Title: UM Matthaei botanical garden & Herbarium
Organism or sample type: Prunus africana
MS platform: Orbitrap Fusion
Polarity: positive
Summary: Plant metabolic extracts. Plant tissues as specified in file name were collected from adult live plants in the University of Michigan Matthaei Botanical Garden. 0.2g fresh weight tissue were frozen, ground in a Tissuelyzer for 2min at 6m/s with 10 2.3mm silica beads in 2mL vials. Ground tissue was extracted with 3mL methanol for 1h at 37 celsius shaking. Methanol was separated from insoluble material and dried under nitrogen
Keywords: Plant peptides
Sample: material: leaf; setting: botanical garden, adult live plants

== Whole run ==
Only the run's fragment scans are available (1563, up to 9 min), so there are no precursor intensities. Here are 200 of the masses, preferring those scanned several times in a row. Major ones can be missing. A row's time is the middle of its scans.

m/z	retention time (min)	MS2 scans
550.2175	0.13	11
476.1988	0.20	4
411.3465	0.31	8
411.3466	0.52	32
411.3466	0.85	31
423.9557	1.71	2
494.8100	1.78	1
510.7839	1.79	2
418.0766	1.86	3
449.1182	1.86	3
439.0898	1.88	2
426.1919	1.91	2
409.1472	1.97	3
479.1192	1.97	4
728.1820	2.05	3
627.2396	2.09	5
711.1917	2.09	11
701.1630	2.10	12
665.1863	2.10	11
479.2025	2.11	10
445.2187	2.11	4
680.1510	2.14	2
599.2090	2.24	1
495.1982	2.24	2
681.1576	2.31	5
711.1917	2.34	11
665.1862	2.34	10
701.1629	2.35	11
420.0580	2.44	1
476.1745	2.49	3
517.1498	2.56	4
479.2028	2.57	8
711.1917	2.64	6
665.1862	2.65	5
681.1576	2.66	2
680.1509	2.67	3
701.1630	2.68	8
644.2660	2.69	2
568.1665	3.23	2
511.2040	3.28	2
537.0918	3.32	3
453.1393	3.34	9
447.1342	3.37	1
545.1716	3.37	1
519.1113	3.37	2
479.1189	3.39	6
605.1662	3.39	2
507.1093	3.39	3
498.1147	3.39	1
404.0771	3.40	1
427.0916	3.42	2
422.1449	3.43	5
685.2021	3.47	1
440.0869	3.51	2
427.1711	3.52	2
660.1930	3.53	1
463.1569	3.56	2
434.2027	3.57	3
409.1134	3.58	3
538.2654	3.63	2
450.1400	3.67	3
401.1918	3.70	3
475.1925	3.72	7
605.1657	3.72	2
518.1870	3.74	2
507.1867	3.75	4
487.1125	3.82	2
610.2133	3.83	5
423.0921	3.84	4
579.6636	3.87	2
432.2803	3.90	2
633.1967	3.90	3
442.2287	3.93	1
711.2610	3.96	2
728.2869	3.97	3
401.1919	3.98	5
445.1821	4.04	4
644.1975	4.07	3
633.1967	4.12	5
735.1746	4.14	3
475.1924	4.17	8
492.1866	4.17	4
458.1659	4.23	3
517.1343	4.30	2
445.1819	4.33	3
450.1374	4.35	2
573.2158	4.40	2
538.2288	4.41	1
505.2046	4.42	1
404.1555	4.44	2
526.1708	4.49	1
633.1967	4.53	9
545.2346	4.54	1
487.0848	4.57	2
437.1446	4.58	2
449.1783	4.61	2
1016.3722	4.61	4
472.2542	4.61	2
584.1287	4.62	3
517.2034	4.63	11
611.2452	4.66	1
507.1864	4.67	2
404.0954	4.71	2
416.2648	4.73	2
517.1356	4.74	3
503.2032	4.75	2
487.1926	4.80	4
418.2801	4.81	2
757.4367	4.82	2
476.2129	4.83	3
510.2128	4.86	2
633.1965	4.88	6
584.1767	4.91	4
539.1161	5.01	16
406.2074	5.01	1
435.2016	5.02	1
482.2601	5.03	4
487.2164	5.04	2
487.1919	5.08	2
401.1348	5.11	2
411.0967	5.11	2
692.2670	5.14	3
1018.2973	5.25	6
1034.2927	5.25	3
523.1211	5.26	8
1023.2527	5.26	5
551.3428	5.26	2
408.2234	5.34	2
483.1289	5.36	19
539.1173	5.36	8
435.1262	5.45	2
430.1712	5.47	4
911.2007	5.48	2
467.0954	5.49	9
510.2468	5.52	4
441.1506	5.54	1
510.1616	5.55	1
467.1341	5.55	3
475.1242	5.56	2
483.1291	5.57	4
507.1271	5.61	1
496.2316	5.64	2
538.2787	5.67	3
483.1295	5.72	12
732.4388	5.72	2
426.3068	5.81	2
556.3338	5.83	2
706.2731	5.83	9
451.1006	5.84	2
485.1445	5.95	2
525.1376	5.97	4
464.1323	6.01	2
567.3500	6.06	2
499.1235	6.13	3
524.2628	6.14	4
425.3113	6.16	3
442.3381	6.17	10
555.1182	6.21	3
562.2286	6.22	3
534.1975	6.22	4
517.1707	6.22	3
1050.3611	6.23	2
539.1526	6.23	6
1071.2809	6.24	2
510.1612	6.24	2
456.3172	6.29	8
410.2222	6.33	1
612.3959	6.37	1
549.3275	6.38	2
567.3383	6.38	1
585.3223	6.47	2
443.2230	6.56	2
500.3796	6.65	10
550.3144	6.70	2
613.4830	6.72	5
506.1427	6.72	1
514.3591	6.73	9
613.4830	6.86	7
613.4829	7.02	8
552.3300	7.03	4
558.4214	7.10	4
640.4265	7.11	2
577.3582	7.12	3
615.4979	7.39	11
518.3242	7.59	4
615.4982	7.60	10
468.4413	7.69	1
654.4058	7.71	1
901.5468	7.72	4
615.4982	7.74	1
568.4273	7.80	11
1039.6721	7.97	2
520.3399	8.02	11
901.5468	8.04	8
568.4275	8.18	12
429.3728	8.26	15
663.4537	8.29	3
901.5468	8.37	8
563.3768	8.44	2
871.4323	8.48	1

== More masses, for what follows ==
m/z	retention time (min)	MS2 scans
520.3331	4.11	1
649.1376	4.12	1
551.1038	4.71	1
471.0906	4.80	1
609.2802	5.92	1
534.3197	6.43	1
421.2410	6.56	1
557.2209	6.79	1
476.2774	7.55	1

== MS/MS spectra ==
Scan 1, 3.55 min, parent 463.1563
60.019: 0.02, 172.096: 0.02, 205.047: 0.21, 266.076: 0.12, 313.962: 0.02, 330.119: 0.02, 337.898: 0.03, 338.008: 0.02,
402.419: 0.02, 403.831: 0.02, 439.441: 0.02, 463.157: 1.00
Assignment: Tentatively COc1cc(C(O)C(CO)Oc2c(OC)cc(C(O)C(O)CO)cc2OC)ccc1O (C21H28O10, [M+Na]+). A better scan would help confirm this.
Ranked candidates for C21H28O10 [M+Na]+:
  55% COc1cc(C(O)C(CO)Oc2c(OC)cc(C(O)C(O)CO)cc2OC)ccc1O
  45% other
Peak formulas, by exact mass:
  463.157 C21H28NaO10+ precursor
  266.076 C11H15NaO6+•
  205.047 C9H10NaO4+

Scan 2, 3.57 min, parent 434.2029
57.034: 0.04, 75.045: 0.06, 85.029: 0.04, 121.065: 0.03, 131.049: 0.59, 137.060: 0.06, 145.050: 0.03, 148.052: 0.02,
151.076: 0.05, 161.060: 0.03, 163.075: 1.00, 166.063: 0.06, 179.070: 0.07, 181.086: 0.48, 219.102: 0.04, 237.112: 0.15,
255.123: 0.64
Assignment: [M+NH4]+ of C19H28O10; a weak lead is COc1cc(C=CCO)ccc1OC(CO)COC1OC(CO)C(O)C(O)C1O or something close to it.
Ranked candidates for C19H28O10 [M+NH4]+:
  28% COc1cc(C=CCO)ccc1OC(CO)COC1OC(CO)C(O)C(O)C1O
  13% COc1cc(C=CCOC(CO)COC2OC(CO)C(O)C(O)C2O)ccc1O
  59% other
Peak formulas, by exact mass:
  255.123 C13H19O5+
  237.112 C13H17O4+
  181.086 C10H13O3+
  179.070 C10H11O3+
  163.075 C10H11O2+
  151.076 C9H11O2+
  137.060 C8H9O2+
  131.049 C9H7O+
  85.029 C4H5O2+
  75.045 C3H7O2+

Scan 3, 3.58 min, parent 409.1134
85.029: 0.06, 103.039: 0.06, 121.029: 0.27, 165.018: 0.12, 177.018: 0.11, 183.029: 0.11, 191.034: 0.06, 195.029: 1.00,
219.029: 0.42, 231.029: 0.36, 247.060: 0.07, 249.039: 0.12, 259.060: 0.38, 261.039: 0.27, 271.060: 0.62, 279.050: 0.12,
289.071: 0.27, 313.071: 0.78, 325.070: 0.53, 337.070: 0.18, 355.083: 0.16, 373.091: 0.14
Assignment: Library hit: 1,5-anhydro-1-[2,4,6-trihydroxy-3-(4-hydroxybenzoyl)phenyl]-d-glucitol; C19H20O10; [M+H]+; O=C(c1ccc(O)cc1)c1c(O)cc(O)c(C2OC(CO)C(O)C(O)C2O)c1O. No standard was run, so an isomer is possible.
Peak formulas, by exact mass:
  355.083 C19H15O7+ loss of 3 H2O
  313.071 C17H13O6+
  289.071 C15H13O6+
  279.050 C13H11O7+
  271.060 C15H11O5+
  261.039 C13H9O6+
  259.060 C14H11O5+
  247.060 C13H11O5+
  231.029 C12H7O5+
  219.029 C11H7O5+
  195.029 C9H7O5+
  183.029 C8H7O5+
  177.018 C9H5O4+
  165.018 C8H5O4+
  121.029 C7H5O2+
  103.039 C4H7O3+
  85.029 C4H5O2+

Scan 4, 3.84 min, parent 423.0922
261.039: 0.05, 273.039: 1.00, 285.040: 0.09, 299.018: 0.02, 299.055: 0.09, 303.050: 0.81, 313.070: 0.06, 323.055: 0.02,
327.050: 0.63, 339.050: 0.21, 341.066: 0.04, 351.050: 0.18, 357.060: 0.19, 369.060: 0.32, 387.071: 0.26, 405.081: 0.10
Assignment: C19H18O11, seen as [M+H]+. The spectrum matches Mangiferin, O=c1c2cc(O)c(O)cc2oc2cc(O)c(C3OC(CO)C(O)C(O)C3O)c(O)c12 (MSI level 2). Isomers are not excluded. Compound class: Organoheterocyclic compounds > Benzopyrans.
Peak formulas, by exact mass:
  405.081 C19H17O10+ loss of H2O
  387.071 C19H15O9+ loss of 2 H2O
  369.060 C19H13O8+ loss of 3 H2O
  357.060 C18H13O8+
  351.050 C19H11O7+
  341.066 C18H13O7+
  339.050 C18H11O7+
  327.050 C17H11O7+
  313.070 C17H13O6+
  303.050 C15H11O7+
  299.055 C16H11O6+
  285.040 C15H9O6+
  273.039 C14H9O6+
  261.039 C13H9O6+

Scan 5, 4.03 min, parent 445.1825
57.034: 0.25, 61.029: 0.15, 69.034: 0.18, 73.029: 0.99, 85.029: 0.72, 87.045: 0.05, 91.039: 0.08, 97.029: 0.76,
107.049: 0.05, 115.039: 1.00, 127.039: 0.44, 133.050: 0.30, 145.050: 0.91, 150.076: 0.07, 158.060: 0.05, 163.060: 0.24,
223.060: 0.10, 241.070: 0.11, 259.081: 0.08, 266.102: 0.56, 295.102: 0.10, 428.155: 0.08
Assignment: [M+NH4]+ of C19H25NO10; a weak lead is Vicianin, N#CC(OC1OC(COC2OCC(O)C(O)C2O)C(O)C(O)C1O)c1ccccc1 or something close to it.
Ranked candidates for C19H25NO10 [M+NH4]+:
  38% Vicianin, N#CC(OC1OC(COC2OCC(O)C(O)C2O)C(O)C(O)C1O)c1ccccc1
  4% N#CCc1ccc(OC2OC(COC3OCC(O)C(O)C3O)C(O)C(O)C2O)cc1 (in silico)
  58% other
Peak formulas, by exact mass:
  428.155 C19H26NO10+ loss of NH3
  295.102 C11H19O9+
  266.102 C13H16NO5+
  259.081 C11H15O7+
  241.070 C11H13O6+
  223.060 C11H11O5+
  163.060 C6H11O5+
  158.060 C10H8NO+
  150.076 C5H12NO4+
  145.050 C6H9O4+
  133.050 C5H9O4+
  127.039 C6H7O3+
  115.039 C5H7O3+
  107.049 C7H7O+
  97.029 C5H5O2+
  91.039 C3H7O3+
  87.045 C4H7O2+
  85.029 C4H5O2+
  73.029 C3H5O2+
  69.034 C4H5O+
  61.029 C2H5O2+
  57.034 C3H5O+

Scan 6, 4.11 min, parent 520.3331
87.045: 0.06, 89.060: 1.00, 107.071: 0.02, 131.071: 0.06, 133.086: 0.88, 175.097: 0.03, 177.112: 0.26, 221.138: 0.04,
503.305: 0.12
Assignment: [M+NH4]+ of undecaethylene glycol (C22H46O12); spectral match. OCCOCCOCCOCCOCCOCCOCCOCCOCCOCCOCCO Isomers are not excluded.
Peak formulas, by exact mass:
  221.138 C10H21O5+
  177.112 C8H17O4+
  175.097 C8H15O4+
  133.086 C6H13O3+
  131.071 C6H11O3+
  89.060 C4H9O2+
  87.045 C4H7O2+

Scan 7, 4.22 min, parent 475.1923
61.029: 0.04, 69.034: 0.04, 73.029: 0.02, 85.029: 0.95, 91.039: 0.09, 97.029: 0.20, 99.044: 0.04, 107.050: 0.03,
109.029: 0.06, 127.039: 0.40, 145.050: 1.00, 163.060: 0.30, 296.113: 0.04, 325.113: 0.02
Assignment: [M+NH4]+ of amygdalin (C20H27NO11); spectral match. N#CC(OC1OC(COC2OC(CO)C(O)C(O)C2O)C(O)C(O)C1O)c1ccccc1 Stereochemistry is not determined. Class: Organic oxygen compounds / Organooxygen compounds.
Peak formulas, by exact mass:
  296.113 C14H18NO6+
  163.060 C6H11O5+
  145.050 C6H9O4+
  127.039 C6H7O3+
  109.029 C6H5O2+
  107.050 C7H7O+
  99.044 C5H7O2+
  97.029 C5H5O2+
  91.039 C3H7O3+
  85.029 C4H5O2+
  73.029 C3H5O2+
  69.034 C4H5O+
  61.029 C2H5O2+

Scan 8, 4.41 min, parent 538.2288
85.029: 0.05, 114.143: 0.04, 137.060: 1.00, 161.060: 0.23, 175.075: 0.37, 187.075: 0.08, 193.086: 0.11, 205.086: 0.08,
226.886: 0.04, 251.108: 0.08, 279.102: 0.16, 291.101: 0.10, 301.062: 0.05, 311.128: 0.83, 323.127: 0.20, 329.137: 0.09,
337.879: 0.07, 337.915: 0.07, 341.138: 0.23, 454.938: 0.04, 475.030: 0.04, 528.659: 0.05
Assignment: [M+NH4]+ of C26H32O11; a weak lead is COc1cc(C2Oc3c(OC)cc(C=CCO)cc3C2COC2OC(CO)C(O)C(O)C2O)ccc1O or something close to it. Class: 2-arylbenzofuran flavonoids.
Peak formulas, by exact mass:
  341.138 C20H21O5+
  311.128 C19H19O4+
  279.102 C18H15O3+
  251.108 C17H15O2+
  205.086 C12H13O3+
  193.086 C11H13O3+
  187.075 C12H11O2+
  175.075 C11H11O2+
  161.060 C10H9O2+
  137.060 C8H9O2+
  85.029 C4H5O2+

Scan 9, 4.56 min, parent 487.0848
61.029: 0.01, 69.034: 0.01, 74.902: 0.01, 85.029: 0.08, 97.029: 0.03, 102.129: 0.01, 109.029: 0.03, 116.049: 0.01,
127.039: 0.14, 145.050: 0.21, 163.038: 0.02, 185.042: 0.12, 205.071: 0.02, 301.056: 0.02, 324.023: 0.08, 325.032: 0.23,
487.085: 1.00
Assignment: [M+Na]+ of C21H20O12; a weak lead is Hyperoside, O=c1c(OC2OC(CO)C(O)C(O)C2O)c(-c2ccc(O)c(O)c2)oc2cc(O)cc(O)c12 or something close to it.
Ranked candidates for C21H20O12 [M+Na]+:
  13% Hyperoside, O=c1c(OC2OC(CO)C(O)C(O)C2O)c(-c2ccc(O)c(O)c2)oc2cc(O)cc(O)c12
  3% Isoquercitroside, O=c1c(OC2OC(C(O)CO)C(O)C2O)c(-c2ccc(O)c(O)c2)oc2cc(O)cc(O)c12
  3% 2'-(beta-Glucopyranosyloxy)-3,5,6',7-tetrahydroxyflavone, O=c1c(O)c(-c2c(O)cccc2OC2OC(CO)C(O)C(O)C2O)oc2cc(O)cc(O)c12
  81% other
Peak formulas, by exact mass:
  487.085 C21H20NaO12+ precursor
  325.032 C15H10NaO7+
  301.056 C12H13O9+
  205.071 C8H13O6+
  185.042 C6H10NaO5+
  163.038 C9H7O3+
  145.050 C6H9O4+
  127.039 C6H7O3+
  109.029 C6H5O2+
  97.029 C5H5O2+
  85.029 C4H5O2+
  69.034 C4H5O+
  61.029 C2H5O2+

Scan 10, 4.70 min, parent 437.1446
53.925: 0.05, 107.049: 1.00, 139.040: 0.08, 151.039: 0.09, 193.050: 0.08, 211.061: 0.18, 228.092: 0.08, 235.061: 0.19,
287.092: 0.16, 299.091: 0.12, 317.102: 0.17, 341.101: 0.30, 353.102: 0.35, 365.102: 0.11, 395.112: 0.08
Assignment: Likely Nothofagin, O=C(CCc1ccc(O)cc1)c1c(O)cc(O)c(C2OC(CO)C(O)C(O)C2O)c1O or a close isomer (C21H24O10, [M+H]+). Class: Linear 1,3-diarylpropanoids.
Ranked candidates for C21H24O10 [M+H]+:
  46% Nothofagin, O=C(CCc1ccc(O)cc1)c1c(O)cc(O)c(C2OC(CO)C(O)C(O)C2O)c1O
  3% Phloridzin, O=C(CCc1ccc(O)cc1)c1c(O)cc(O)cc1OC1OC(CO)C(O)C(O)C1O
  51% other
Peak formulas, by exact mass:
  365.102 C21H17O6+
  353.102 C20H17O6+
  317.102 C17H17O6+
  299.091 C17H15O5+
  287.092 C16H15O5+
  235.061 C12H11O5+
  211.061 C10H11O5+
  193.050 C10H9O4+
  151.039 C8H7O3+
  139.040 C7H7O3+
  107.049 C7H7O+

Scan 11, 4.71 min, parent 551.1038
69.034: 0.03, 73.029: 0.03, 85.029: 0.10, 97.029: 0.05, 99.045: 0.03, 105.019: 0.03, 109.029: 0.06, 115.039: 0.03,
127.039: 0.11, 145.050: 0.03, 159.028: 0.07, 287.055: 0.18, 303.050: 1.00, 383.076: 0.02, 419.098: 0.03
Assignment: Putatively Quercetin 3-O-malonylglucoside (C24H22O15, [M+H]+): O=C(O)CC(=O)OCC1OC(Oc2c(-c3ccc(O)c(O)c3)oc3cc(O)cc(O)c3c2=O)C(O)C(O)C1O A positional isomer or stereoisomer could give the same spectrum. Class: Phenylpropanoids and polyketides / Flavonoids.
Peak formulas, by exact mass:
  303.050 C15H11O7+
  159.028 C6H7O5+
  145.050 C6H9O4+
  127.039 C6H7O3+
  109.029 C6H5O2+
  105.019 C3H5O4+
  99.045 C5H7O2+
  97.029 C5H5O2+
  85.029 C4H5O2+
  73.029 C3H5O2+
  69.034 C4H5O+

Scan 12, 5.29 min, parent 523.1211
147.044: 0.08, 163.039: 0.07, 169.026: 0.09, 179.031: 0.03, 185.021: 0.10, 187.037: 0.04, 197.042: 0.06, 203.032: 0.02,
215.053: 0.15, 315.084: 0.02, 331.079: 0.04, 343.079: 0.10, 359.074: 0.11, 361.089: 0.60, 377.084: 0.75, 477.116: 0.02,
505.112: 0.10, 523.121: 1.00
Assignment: [M+Na]+ of C25H24O11; a weak lead is O=C(C=Cc1ccc(O)cc1)OC1CC(O)(C(=O)O)CC(OC(=O)C=Cc2ccc(O)c(O)c2)C1O or something close to it. Class: Organooxygen compounds.
Peak formulas, by exact mass:
  523.121 C25H24NaO11+ precursor
  505.112 C25H22NaO10+ loss of H2O
  377.084 C16H18NaO9+
  361.089 C16H18NaO8+
  359.074 C16H16NaO8+
  343.079 C16H16NaO7+
  331.079 C15H16NaO7+
  215.053 C7H12NaO6+
  197.042 C7H10NaO5+
  187.037 C9H8NaO3+
  185.021 C9H6NaO3+
  179.031 C7H8NaO4+
  169.026 C9H6NaO2+
  163.039 C9H7O3+
  147.044 C9H7O2+

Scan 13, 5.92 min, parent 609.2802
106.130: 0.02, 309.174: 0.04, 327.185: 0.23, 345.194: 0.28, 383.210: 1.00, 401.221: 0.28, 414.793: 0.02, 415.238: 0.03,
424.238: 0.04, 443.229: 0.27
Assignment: Tentatively Reserpine, COC(=O)C1C2CC3c4[nH]c5cc(OC)ccc5c4CCN3CC2CC(OC(=O)c2cc(OC)c(OC)c(OC)c2)C1OC (C33H40N2O9, [M+H]+). A better scan would help confirm this.
Ranked candidates for C33H40N2O9 [M+H]+:
  60% Reserpine, COC(=O)C1C2CC3c4[nH]c5cc(OC)ccc5c4CCN3CC2CC(OC(=O)c2cc(OC)c(OC)c(OC)c2)C1OC
  5% Methoserpidine, COC(=O)C1C2CC3c4[nH]c5ccc(OC)cc5c4CCN3CC2CC(OC(=O)c2cc(OC)c(OC)c(OC)c2)C1OC
  35% other
Peak formulas, by exact mass:
  443.229 C22H35O9+
  401.221 C23H31NO5+•
  383.210 C23H29NO4+•
  345.194 C20H27NO4+•
  327.185 C20H25NO3+•

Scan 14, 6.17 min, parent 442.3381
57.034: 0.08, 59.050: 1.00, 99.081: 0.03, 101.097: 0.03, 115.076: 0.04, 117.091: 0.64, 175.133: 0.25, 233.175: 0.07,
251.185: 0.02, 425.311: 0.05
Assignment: [M+NH4]+ of C21H44O8, probably PPG (7), CC(O)COC(C)COC(C)COC(C)COC(C)COC(C)COC(C)CO. Class: Organooxygen compounds.
Ranked candidates for C21H44O8 [M+NH4]+:
  86% PPG (7), CC(O)COC(C)COC(C)COC(C)COC(C)COC(C)COC(C)CO
  3% CC(O)COCC(C)OCC(C)OCC(C)OCC(C)OCC(C)OCC(C)O
  11% other
Peak formulas, by exact mass:
  425.311 C21H45O8+ loss of NH3
  233.175 C12H25O4+
  175.133 C9H19O3+
  117.091 C6H13O2+
  115.076 C6H11O2+
  59.050 C3H7O+
  57.034 C3H5O+

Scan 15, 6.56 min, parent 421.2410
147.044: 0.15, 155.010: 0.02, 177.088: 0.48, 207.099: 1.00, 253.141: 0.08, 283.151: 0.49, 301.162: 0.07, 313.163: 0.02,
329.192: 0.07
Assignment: [M+H]+ of C16H32N6O7, probably COCOCN(COC)c1nc(N(COC)COC)nc(N(COC)COC)n1. Class: Organonitrogen compounds.
Ranked candidates for C16H32N6O7 [M+H]+:
  74% COCOCN(COC)c1nc(N(COC)COC)nc(N(COC)COC)n1
  26% other
Peak formulas, by exact mass:
  301.162 C11H21N6O4+
  283.151 C10H23N2O7+
  177.088 C7H9N6+
  147.044 C9H7O2+

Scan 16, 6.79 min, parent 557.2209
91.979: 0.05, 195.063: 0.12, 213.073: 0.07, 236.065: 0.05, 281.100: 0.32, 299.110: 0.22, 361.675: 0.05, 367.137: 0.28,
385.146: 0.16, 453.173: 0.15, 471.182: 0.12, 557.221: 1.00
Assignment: [M+Na]+ of C24H38O13, probably CC(O)CC(=O)OC(C)CC(=O)OC(C)CC(=O)OC(C)CC(=O)OC(C)CC(=O)OC(C)CC(=O)O. Class: Carboxylic acids and derivatives.
Ranked candidates for C24H38O13 [M+Na]+:
  79% CC(O)CC(=O)OC(C)CC(=O)OC(C)CC(=O)OC(C)CC(=O)OC(C)CC(=O)OC(C)CC(=O)O
  21% other
Peak formulas, by exact mass:
  557.221 C24H38NaO13+ precursor
  453.173 C20H30NaO10+
  367.137 C16H24NaO8+
  299.110 C12H20NaO7+
  281.100 C12H18NaO6+
  213.073 C8H14NaO5+
  195.063 C8H12NaO4+

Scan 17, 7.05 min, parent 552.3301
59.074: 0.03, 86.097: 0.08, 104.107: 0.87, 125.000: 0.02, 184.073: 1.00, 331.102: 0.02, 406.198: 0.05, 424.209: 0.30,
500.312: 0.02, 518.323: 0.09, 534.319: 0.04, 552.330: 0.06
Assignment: Tentatively the lipid LPC 18:2;O2 (C26H50NO9P, [M+H]+).
Peak formulas, by exact mass:
  552.330 C26H51NO9P+ precursor
  424.209 C18H35NO8P+
  184.073 C5H15NO4P+
  104.107 C5H14NO+
  86.097 C5H12N+

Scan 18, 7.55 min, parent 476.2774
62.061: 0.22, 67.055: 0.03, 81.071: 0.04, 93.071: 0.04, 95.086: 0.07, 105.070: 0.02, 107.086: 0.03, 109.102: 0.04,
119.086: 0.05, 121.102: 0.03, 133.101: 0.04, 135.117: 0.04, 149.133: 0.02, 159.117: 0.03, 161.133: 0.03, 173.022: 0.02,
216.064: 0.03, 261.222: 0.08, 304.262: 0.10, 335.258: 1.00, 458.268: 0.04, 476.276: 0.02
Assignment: LPE 18:3, C23H42NO7P, [M+H]+; lysophosphatidylethanolamine by its class-specific fragments.
Peak formulas, by exact mass:
  476.276 C23H43NO7P+ precursor
  458.268 C23H41NO6P+ loss of H2O
  335.258 C21H35O3+
  261.222 C18H29O+
  119.086 C9H11+
  95.086 C7H11+
  81.071 C6H9+
  62.061 C2H8NO+

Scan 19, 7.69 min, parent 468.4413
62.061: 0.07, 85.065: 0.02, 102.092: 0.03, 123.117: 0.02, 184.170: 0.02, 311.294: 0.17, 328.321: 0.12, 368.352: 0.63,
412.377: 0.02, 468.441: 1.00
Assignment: Likely CCCCCCCCCCCCCCCCCC(=O)OCCN1C(C)(C)CC(O)CC1(C)C or a close isomer (C29H57NO3, [M+H]+). Class: Fatty Acyls.
Peak formulas, by exact mass:
  468.441 C29H58NO3+ precursor
  368.352 C23H46NO2+
  328.321 C20H42NO2+
  311.294 C20H39O2+
  102.092 C5H12NO+
  62.061 C2H8NO+

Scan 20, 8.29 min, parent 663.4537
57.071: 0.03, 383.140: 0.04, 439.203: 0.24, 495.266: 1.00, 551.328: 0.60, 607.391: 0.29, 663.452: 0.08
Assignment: Neutral formula C42H63O4P ([M+H]+); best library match Tris(2,4-di-tert-butylphenyl)phosphate, SMILES CC(C)(C)c1ccc(OP(=O)(Oc2ccc(C(C)(C)C)cc2C(C)(C)C)Oc2ccc(C(C)(C)C)cc2C(C)(C)C)c(C(C)(C)C)c1. (Organic phosphoric acids and derivatives).
Peak formulas, by exact mass:
  663.452 C42H64O4P+ precursor
  607.391 C38H56O4P+ loss of C4H8
  551.328 C34H48O4P+
  495.266 C30H40O4P+
  439.203 C26H32O4P+

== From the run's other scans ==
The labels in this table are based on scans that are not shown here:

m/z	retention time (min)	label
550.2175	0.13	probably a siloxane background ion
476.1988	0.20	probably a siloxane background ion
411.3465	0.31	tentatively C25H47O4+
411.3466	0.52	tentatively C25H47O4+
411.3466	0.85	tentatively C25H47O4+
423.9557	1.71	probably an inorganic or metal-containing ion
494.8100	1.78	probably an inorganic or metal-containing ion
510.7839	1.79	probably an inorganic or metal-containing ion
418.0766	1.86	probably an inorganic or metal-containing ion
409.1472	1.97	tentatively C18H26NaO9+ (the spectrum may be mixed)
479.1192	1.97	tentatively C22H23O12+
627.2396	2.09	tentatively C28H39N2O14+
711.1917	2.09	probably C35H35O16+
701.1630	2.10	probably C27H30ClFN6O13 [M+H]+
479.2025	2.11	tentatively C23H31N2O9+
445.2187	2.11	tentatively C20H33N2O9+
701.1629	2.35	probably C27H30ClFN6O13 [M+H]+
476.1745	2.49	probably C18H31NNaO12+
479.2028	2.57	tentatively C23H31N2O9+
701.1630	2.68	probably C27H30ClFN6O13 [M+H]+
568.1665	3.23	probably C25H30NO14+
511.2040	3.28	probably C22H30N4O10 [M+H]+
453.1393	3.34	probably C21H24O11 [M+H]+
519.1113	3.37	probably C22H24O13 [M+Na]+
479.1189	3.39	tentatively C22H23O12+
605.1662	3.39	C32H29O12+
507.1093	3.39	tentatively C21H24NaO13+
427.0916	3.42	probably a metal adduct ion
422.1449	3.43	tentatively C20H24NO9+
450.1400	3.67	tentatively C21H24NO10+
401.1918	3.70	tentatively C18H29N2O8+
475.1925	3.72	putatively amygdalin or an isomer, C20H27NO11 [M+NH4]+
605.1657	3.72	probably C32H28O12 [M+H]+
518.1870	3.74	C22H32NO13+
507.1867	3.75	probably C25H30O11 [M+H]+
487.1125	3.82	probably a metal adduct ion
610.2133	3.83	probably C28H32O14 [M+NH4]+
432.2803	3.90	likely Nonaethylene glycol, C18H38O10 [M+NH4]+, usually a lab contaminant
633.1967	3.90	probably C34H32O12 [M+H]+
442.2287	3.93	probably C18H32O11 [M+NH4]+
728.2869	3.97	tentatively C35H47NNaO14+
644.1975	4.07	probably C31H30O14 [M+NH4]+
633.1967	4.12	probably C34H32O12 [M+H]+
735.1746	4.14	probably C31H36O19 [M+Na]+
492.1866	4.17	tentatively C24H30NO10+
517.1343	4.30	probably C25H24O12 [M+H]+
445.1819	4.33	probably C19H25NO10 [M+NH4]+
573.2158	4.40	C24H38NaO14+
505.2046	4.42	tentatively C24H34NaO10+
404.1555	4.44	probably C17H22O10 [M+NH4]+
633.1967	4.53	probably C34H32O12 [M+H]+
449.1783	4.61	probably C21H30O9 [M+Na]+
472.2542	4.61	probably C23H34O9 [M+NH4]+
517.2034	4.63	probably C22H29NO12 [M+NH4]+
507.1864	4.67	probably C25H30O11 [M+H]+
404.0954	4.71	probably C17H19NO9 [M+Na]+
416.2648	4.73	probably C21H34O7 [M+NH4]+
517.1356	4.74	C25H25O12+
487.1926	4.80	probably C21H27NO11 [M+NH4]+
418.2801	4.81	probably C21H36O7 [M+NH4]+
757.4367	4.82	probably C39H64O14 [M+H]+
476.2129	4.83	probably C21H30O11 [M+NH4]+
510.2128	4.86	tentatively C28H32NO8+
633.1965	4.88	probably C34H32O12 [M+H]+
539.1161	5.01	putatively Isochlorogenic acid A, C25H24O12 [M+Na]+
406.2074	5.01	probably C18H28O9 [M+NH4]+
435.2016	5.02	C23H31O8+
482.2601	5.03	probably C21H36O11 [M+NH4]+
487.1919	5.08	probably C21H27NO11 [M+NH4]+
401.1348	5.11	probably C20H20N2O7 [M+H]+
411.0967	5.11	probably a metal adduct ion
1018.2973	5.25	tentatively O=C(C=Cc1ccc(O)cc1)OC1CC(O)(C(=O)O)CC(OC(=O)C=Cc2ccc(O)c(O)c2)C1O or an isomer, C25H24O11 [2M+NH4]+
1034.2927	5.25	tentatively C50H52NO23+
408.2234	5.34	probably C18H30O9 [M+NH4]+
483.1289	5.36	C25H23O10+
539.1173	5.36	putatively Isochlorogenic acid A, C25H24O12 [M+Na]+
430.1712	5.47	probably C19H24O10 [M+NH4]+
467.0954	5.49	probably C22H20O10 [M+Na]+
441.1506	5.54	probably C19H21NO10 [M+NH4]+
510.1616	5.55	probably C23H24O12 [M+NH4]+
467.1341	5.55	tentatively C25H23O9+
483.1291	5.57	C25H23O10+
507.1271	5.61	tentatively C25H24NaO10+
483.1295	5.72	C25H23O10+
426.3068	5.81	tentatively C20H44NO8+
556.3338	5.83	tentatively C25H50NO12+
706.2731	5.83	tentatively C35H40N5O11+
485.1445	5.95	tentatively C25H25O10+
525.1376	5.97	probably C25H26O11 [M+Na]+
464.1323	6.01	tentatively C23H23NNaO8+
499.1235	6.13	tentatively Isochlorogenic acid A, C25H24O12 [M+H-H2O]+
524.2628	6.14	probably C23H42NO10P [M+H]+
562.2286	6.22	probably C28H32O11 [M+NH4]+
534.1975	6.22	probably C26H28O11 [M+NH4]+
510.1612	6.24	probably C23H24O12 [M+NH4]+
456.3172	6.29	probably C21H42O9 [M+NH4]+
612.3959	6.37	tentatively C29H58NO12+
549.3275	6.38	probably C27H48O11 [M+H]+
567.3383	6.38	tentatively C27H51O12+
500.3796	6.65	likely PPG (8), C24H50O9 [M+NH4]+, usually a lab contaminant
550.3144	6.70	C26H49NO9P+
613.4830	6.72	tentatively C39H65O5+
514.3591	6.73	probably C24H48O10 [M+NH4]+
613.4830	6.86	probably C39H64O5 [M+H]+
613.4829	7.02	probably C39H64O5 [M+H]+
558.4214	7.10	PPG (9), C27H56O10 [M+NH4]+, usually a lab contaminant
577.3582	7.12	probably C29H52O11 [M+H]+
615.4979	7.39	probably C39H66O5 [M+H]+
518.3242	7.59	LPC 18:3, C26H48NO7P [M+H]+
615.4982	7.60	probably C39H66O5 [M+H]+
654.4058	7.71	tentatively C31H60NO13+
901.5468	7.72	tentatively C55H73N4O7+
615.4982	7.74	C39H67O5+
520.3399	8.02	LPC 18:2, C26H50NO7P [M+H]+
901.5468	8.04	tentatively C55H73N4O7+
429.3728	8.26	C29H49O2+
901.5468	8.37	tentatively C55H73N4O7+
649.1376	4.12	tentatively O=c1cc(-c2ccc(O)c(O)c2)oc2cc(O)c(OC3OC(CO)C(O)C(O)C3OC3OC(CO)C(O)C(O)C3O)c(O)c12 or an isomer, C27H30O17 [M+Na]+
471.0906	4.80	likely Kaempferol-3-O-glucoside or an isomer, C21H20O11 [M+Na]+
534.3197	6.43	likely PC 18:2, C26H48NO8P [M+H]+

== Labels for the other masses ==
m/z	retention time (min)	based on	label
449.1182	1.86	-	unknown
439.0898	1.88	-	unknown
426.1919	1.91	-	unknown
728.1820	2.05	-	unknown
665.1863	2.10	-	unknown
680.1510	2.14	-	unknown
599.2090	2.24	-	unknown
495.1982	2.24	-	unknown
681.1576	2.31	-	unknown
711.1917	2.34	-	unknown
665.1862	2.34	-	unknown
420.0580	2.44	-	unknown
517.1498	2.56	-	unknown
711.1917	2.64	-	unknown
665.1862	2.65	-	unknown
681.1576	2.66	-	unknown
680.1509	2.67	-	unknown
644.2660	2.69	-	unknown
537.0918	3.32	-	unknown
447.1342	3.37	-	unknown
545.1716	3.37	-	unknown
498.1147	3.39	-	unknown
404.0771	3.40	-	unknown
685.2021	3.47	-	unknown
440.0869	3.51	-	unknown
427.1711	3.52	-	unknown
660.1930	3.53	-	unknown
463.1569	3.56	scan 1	tentatively COc1cc(C(O)C(CO)Oc2c(OC)cc(C(O)C(O)CO)cc2OC)ccc1O, C21H28O10 [M+Na]+
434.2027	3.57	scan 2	tentatively COc1cc(C=CCO)ccc1OC(CO)COC1OC(CO)C(O)C(O)C1O or an isomer, C19H28O10 [M+NH4]+
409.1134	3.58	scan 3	putatively 1,5-anhydro-1-[2,4,6-trihydroxy-3-(4-hydroxybenzoyl)phenyl]-d-glucitol, C19H20O10 [M+H]+
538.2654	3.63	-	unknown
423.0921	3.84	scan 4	putatively Mangiferin, C19H18O11 [M+H]+
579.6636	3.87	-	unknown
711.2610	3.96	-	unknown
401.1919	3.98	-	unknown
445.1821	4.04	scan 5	tentatively Vicianin or an isomer, C19H25NO10 [M+NH4]+
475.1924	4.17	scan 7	putatively amygdalin or an isomer, C20H27NO11 [M+NH4]+
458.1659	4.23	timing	probably [M+H]+ of the molecule that gives 475.1924 (putatively amygdalin or an isomer)
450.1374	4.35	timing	probably [M+Na]+ of the molecule that gives 445.1819 (C19H25NO10)
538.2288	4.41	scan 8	tentatively COc1cc(C2Oc3c(OC)cc(C=CCO)cc3C2COC2OC(CO)C(O)C(O)C2O)ccc1O or an isomer, C26H32O11 [M+NH4]+
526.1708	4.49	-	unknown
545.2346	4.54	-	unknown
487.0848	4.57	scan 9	tentatively Hyperoside or an isomer, C21H20O12 [M+Na]+
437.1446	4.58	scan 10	likely Nothofagin or an isomer, C21H24O10 [M+H]+
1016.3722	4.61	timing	probably [2M+NH4]+ of the molecule that gives 517.2034 (C22H29NO12)
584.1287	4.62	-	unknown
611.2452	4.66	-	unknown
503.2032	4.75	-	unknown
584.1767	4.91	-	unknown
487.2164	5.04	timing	probably [M+Na]+ of the molecule that gives 482.2601 (C21H36O11)
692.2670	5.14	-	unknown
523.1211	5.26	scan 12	tentatively O=C(C=Cc1ccc(O)cc1)OC1CC(O)(C(=O)O)CC(OC(=O)C=Cc2ccc(O)c(O)c2)C1O or an isomer, C25H24O11 [M+Na]+
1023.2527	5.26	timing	probably [2M+Na]+ of the molecule that gives 523.1211 (C25H24O11)
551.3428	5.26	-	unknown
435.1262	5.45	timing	probably [M+Na]+ of the molecule that gives 430.1712 (C19H24O10)
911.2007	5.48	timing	probably [2M+Na]+ of the molecule that gives 467.0954 (C22H20O10)
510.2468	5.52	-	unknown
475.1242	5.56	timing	probably [M+H-H2O]+ of the molecule that gives 510.1616 (C23H24O12)
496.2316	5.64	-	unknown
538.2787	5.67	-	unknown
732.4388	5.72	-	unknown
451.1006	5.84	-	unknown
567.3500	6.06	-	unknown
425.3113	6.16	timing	probably [M+H]+ of the molecule that gives 442.3381 (likely PPG (7)), usually a lab contaminant
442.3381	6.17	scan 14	likely PPG (7), C21H44O8 [M+NH4]+, usually a lab contaminant
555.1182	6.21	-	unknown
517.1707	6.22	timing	probably [M+H]+ of the molecule that gives 534.1975 (C26H28O11)
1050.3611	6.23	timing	probably [2M+NH4]+ of the molecule that gives 534.1975 (C26H28O11)
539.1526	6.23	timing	probably [M+Na]+ of the molecule that gives 534.1975 (C26H28O11)
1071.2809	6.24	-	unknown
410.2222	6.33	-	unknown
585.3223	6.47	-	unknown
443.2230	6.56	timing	probably [M+Na]+ of the molecule that gives 421.2410 (likely COCOCN(COC)c1nc(N(COC)COC)nc(N(COC)COC)n1), usually a lab contaminant
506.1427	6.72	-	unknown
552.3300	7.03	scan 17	tentatively LPC 18:2;O2, C26H50NO9P [M+H]+
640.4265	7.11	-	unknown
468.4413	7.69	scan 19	likely CCCCCCCCCCCCCCCCCC(=O)OCCN1C(C)(C)CC(O)CC1(C)C or an isomer, C29H57NO3 [M+H]+, usually a lab contaminant
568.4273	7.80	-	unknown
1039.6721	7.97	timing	probably [2M+H]+ of the molecule that gives 520.3399 (LPC 18:2)
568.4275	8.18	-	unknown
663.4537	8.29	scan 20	putatively Tris(2,4-di-tert-butylphenyl)phosphate, C42H63O4P [M+H]+, usually a lab contaminant
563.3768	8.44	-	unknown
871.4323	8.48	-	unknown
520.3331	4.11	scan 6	putatively undecaethylene glycol, C22H46O12 [M+NH4]+, usually a lab contaminant
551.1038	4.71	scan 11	putatively Quercetin 3-O-malonylglucoside or an isomer, C24H22O15 [M+H]+
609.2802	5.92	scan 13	tentatively Reserpine, C33H40N2O9 [M+H]+, often an added standard
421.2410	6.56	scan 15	likely COCOCN(COC)c1nc(N(COC)COC)nc(N(COC)COC)n1, C16H32N6O7 [M+H]+, usually a lab contaminant
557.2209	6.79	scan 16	likely CC(O)CC(=O)OC(C)CC(=O)OC(C)CC(=O)OC(C)CC(=O)OC(C)CC(=O)OC(C)CC(=O)O, C24H38O13 [M+Na]+, usually a lab contaminant
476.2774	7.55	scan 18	LPE 18:3, C23H42NO7P [M+H]+

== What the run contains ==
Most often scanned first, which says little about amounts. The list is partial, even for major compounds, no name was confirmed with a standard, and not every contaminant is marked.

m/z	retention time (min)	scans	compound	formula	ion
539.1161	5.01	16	putatively Isochlorogenic acid A	C25H24O12	[M+Na]+
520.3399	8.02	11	LPC 18:2	C26H50NO7P	[M+H]+
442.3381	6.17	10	likely PPG (7), usually a lab contaminant	C21H44O8	[M+NH4]+
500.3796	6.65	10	likely PPG (8), usually a lab contaminant	C24H50O9	[M+NH4]+
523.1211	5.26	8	tentatively O=C(C=Cc1ccc(O)cc1)OC1CC(O)(C(=O)O)CC(OC(=O)C=Cc2ccc(O)c(O)c2)C1O or an isomer	C25H24O11	[M+Na]+
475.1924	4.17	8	putatively amygdalin or an isomer	C20H27NO11	[M+NH4]+
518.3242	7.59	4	LPC 18:3	C26H48NO7P	[M+H]+
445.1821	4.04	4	tentatively Vicianin or an isomer	C19H25NO10	[M+NH4]+
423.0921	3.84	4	putatively Mangiferin	C19H18O11	[M+H]+
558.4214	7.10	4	PPG (9), usually a lab contaminant	C27H56O10	[M+NH4]+
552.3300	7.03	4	tentatively LPC 18:2;O2	C26H50NO9P	[M+H]+
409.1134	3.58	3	putatively 1,5-anhydro-1-[2,4,6-trihydroxy-3-(4-hydroxybenzoyl)phenyl]-d-glucitol	C19H20O10	[M+H]+
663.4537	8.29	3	putatively Tris(2,4-di-tert-butylphenyl)phosphate, usually a lab contaminant	C42H63O4P	[M+H]+
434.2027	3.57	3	tentatively COc1cc(C=CCO)ccc1OC(CO)COC1OC(CO)C(O)C(O)C1O or an isomer	C19H28O10	[M+NH4]+
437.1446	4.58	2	likely Nothofagin or an isomer	C21H24O10	[M+H]+
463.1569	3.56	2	tentatively COc1cc(C(O)C(CO)Oc2c(OC)cc(C(O)C(O)CO)cc2OC)ccc1O	C21H28O10	[M+Na]+
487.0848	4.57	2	tentatively Hyperoside or an isomer	C21H20O12	[M+Na]+
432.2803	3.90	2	likely Nonaethylene glycol, usually a lab contaminant	C18H38O10	[M+NH4]+
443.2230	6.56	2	likely COCOCN(COC)c1nc(N(COC)COC)nc(N(COC)COC)n1, usually a lab contaminant	C16H32N6O7	probably [M+Na]+
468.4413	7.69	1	likely CCCCCCCCCCCCCCCCCC(=O)OCCN1C(C)(C)CC(O)CC1(C)C or an isomer, usually a lab contaminant	C29H57NO3	[M+H]+
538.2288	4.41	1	tentatively COc1cc(C2Oc3c(OC)cc(C=CCO)cc3C2COC2OC(CO)C(O)C(O)C2O)ccc1O or an isomer	C26H32O11	[M+NH4]+
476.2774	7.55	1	LPE 18:3	C23H42NO7P	[M+H]+
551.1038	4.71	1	putatively Quercetin 3-O-malonylglucoside or an isomer	C24H22O15	[M+H]+
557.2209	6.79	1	likely CC(O)CC(=O)OC(C)CC(=O)OC(C)CC(=O)OC(C)CC(=O)OC(C)CC(=O)OC(C)CC(=O)O, usually a lab contaminant	C24H38O13	[M+Na]+
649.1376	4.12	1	tentatively O=c1cc(-c2ccc(O)c(O)c2)oc2cc(O)c(OC3OC(CO)C(O)C(O)C3OC3OC(CO)C(O)C(O)C3O)c(O)c12 or an isomer	C27H30O17	[M+Na]+
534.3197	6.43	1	likely PC 18:2	C26H48NO8P	[M+H]+
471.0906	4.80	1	likely Kaempferol-3-O-glucoside or an isomer	C21H20O11	[M+Na]+
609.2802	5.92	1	tentatively Reserpine, often an added standard	C33H40N2O9	[M+H]+
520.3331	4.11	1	putatively undecaethylene glycol, usually a lab contaminant	C22H46O12	[M+NH4]+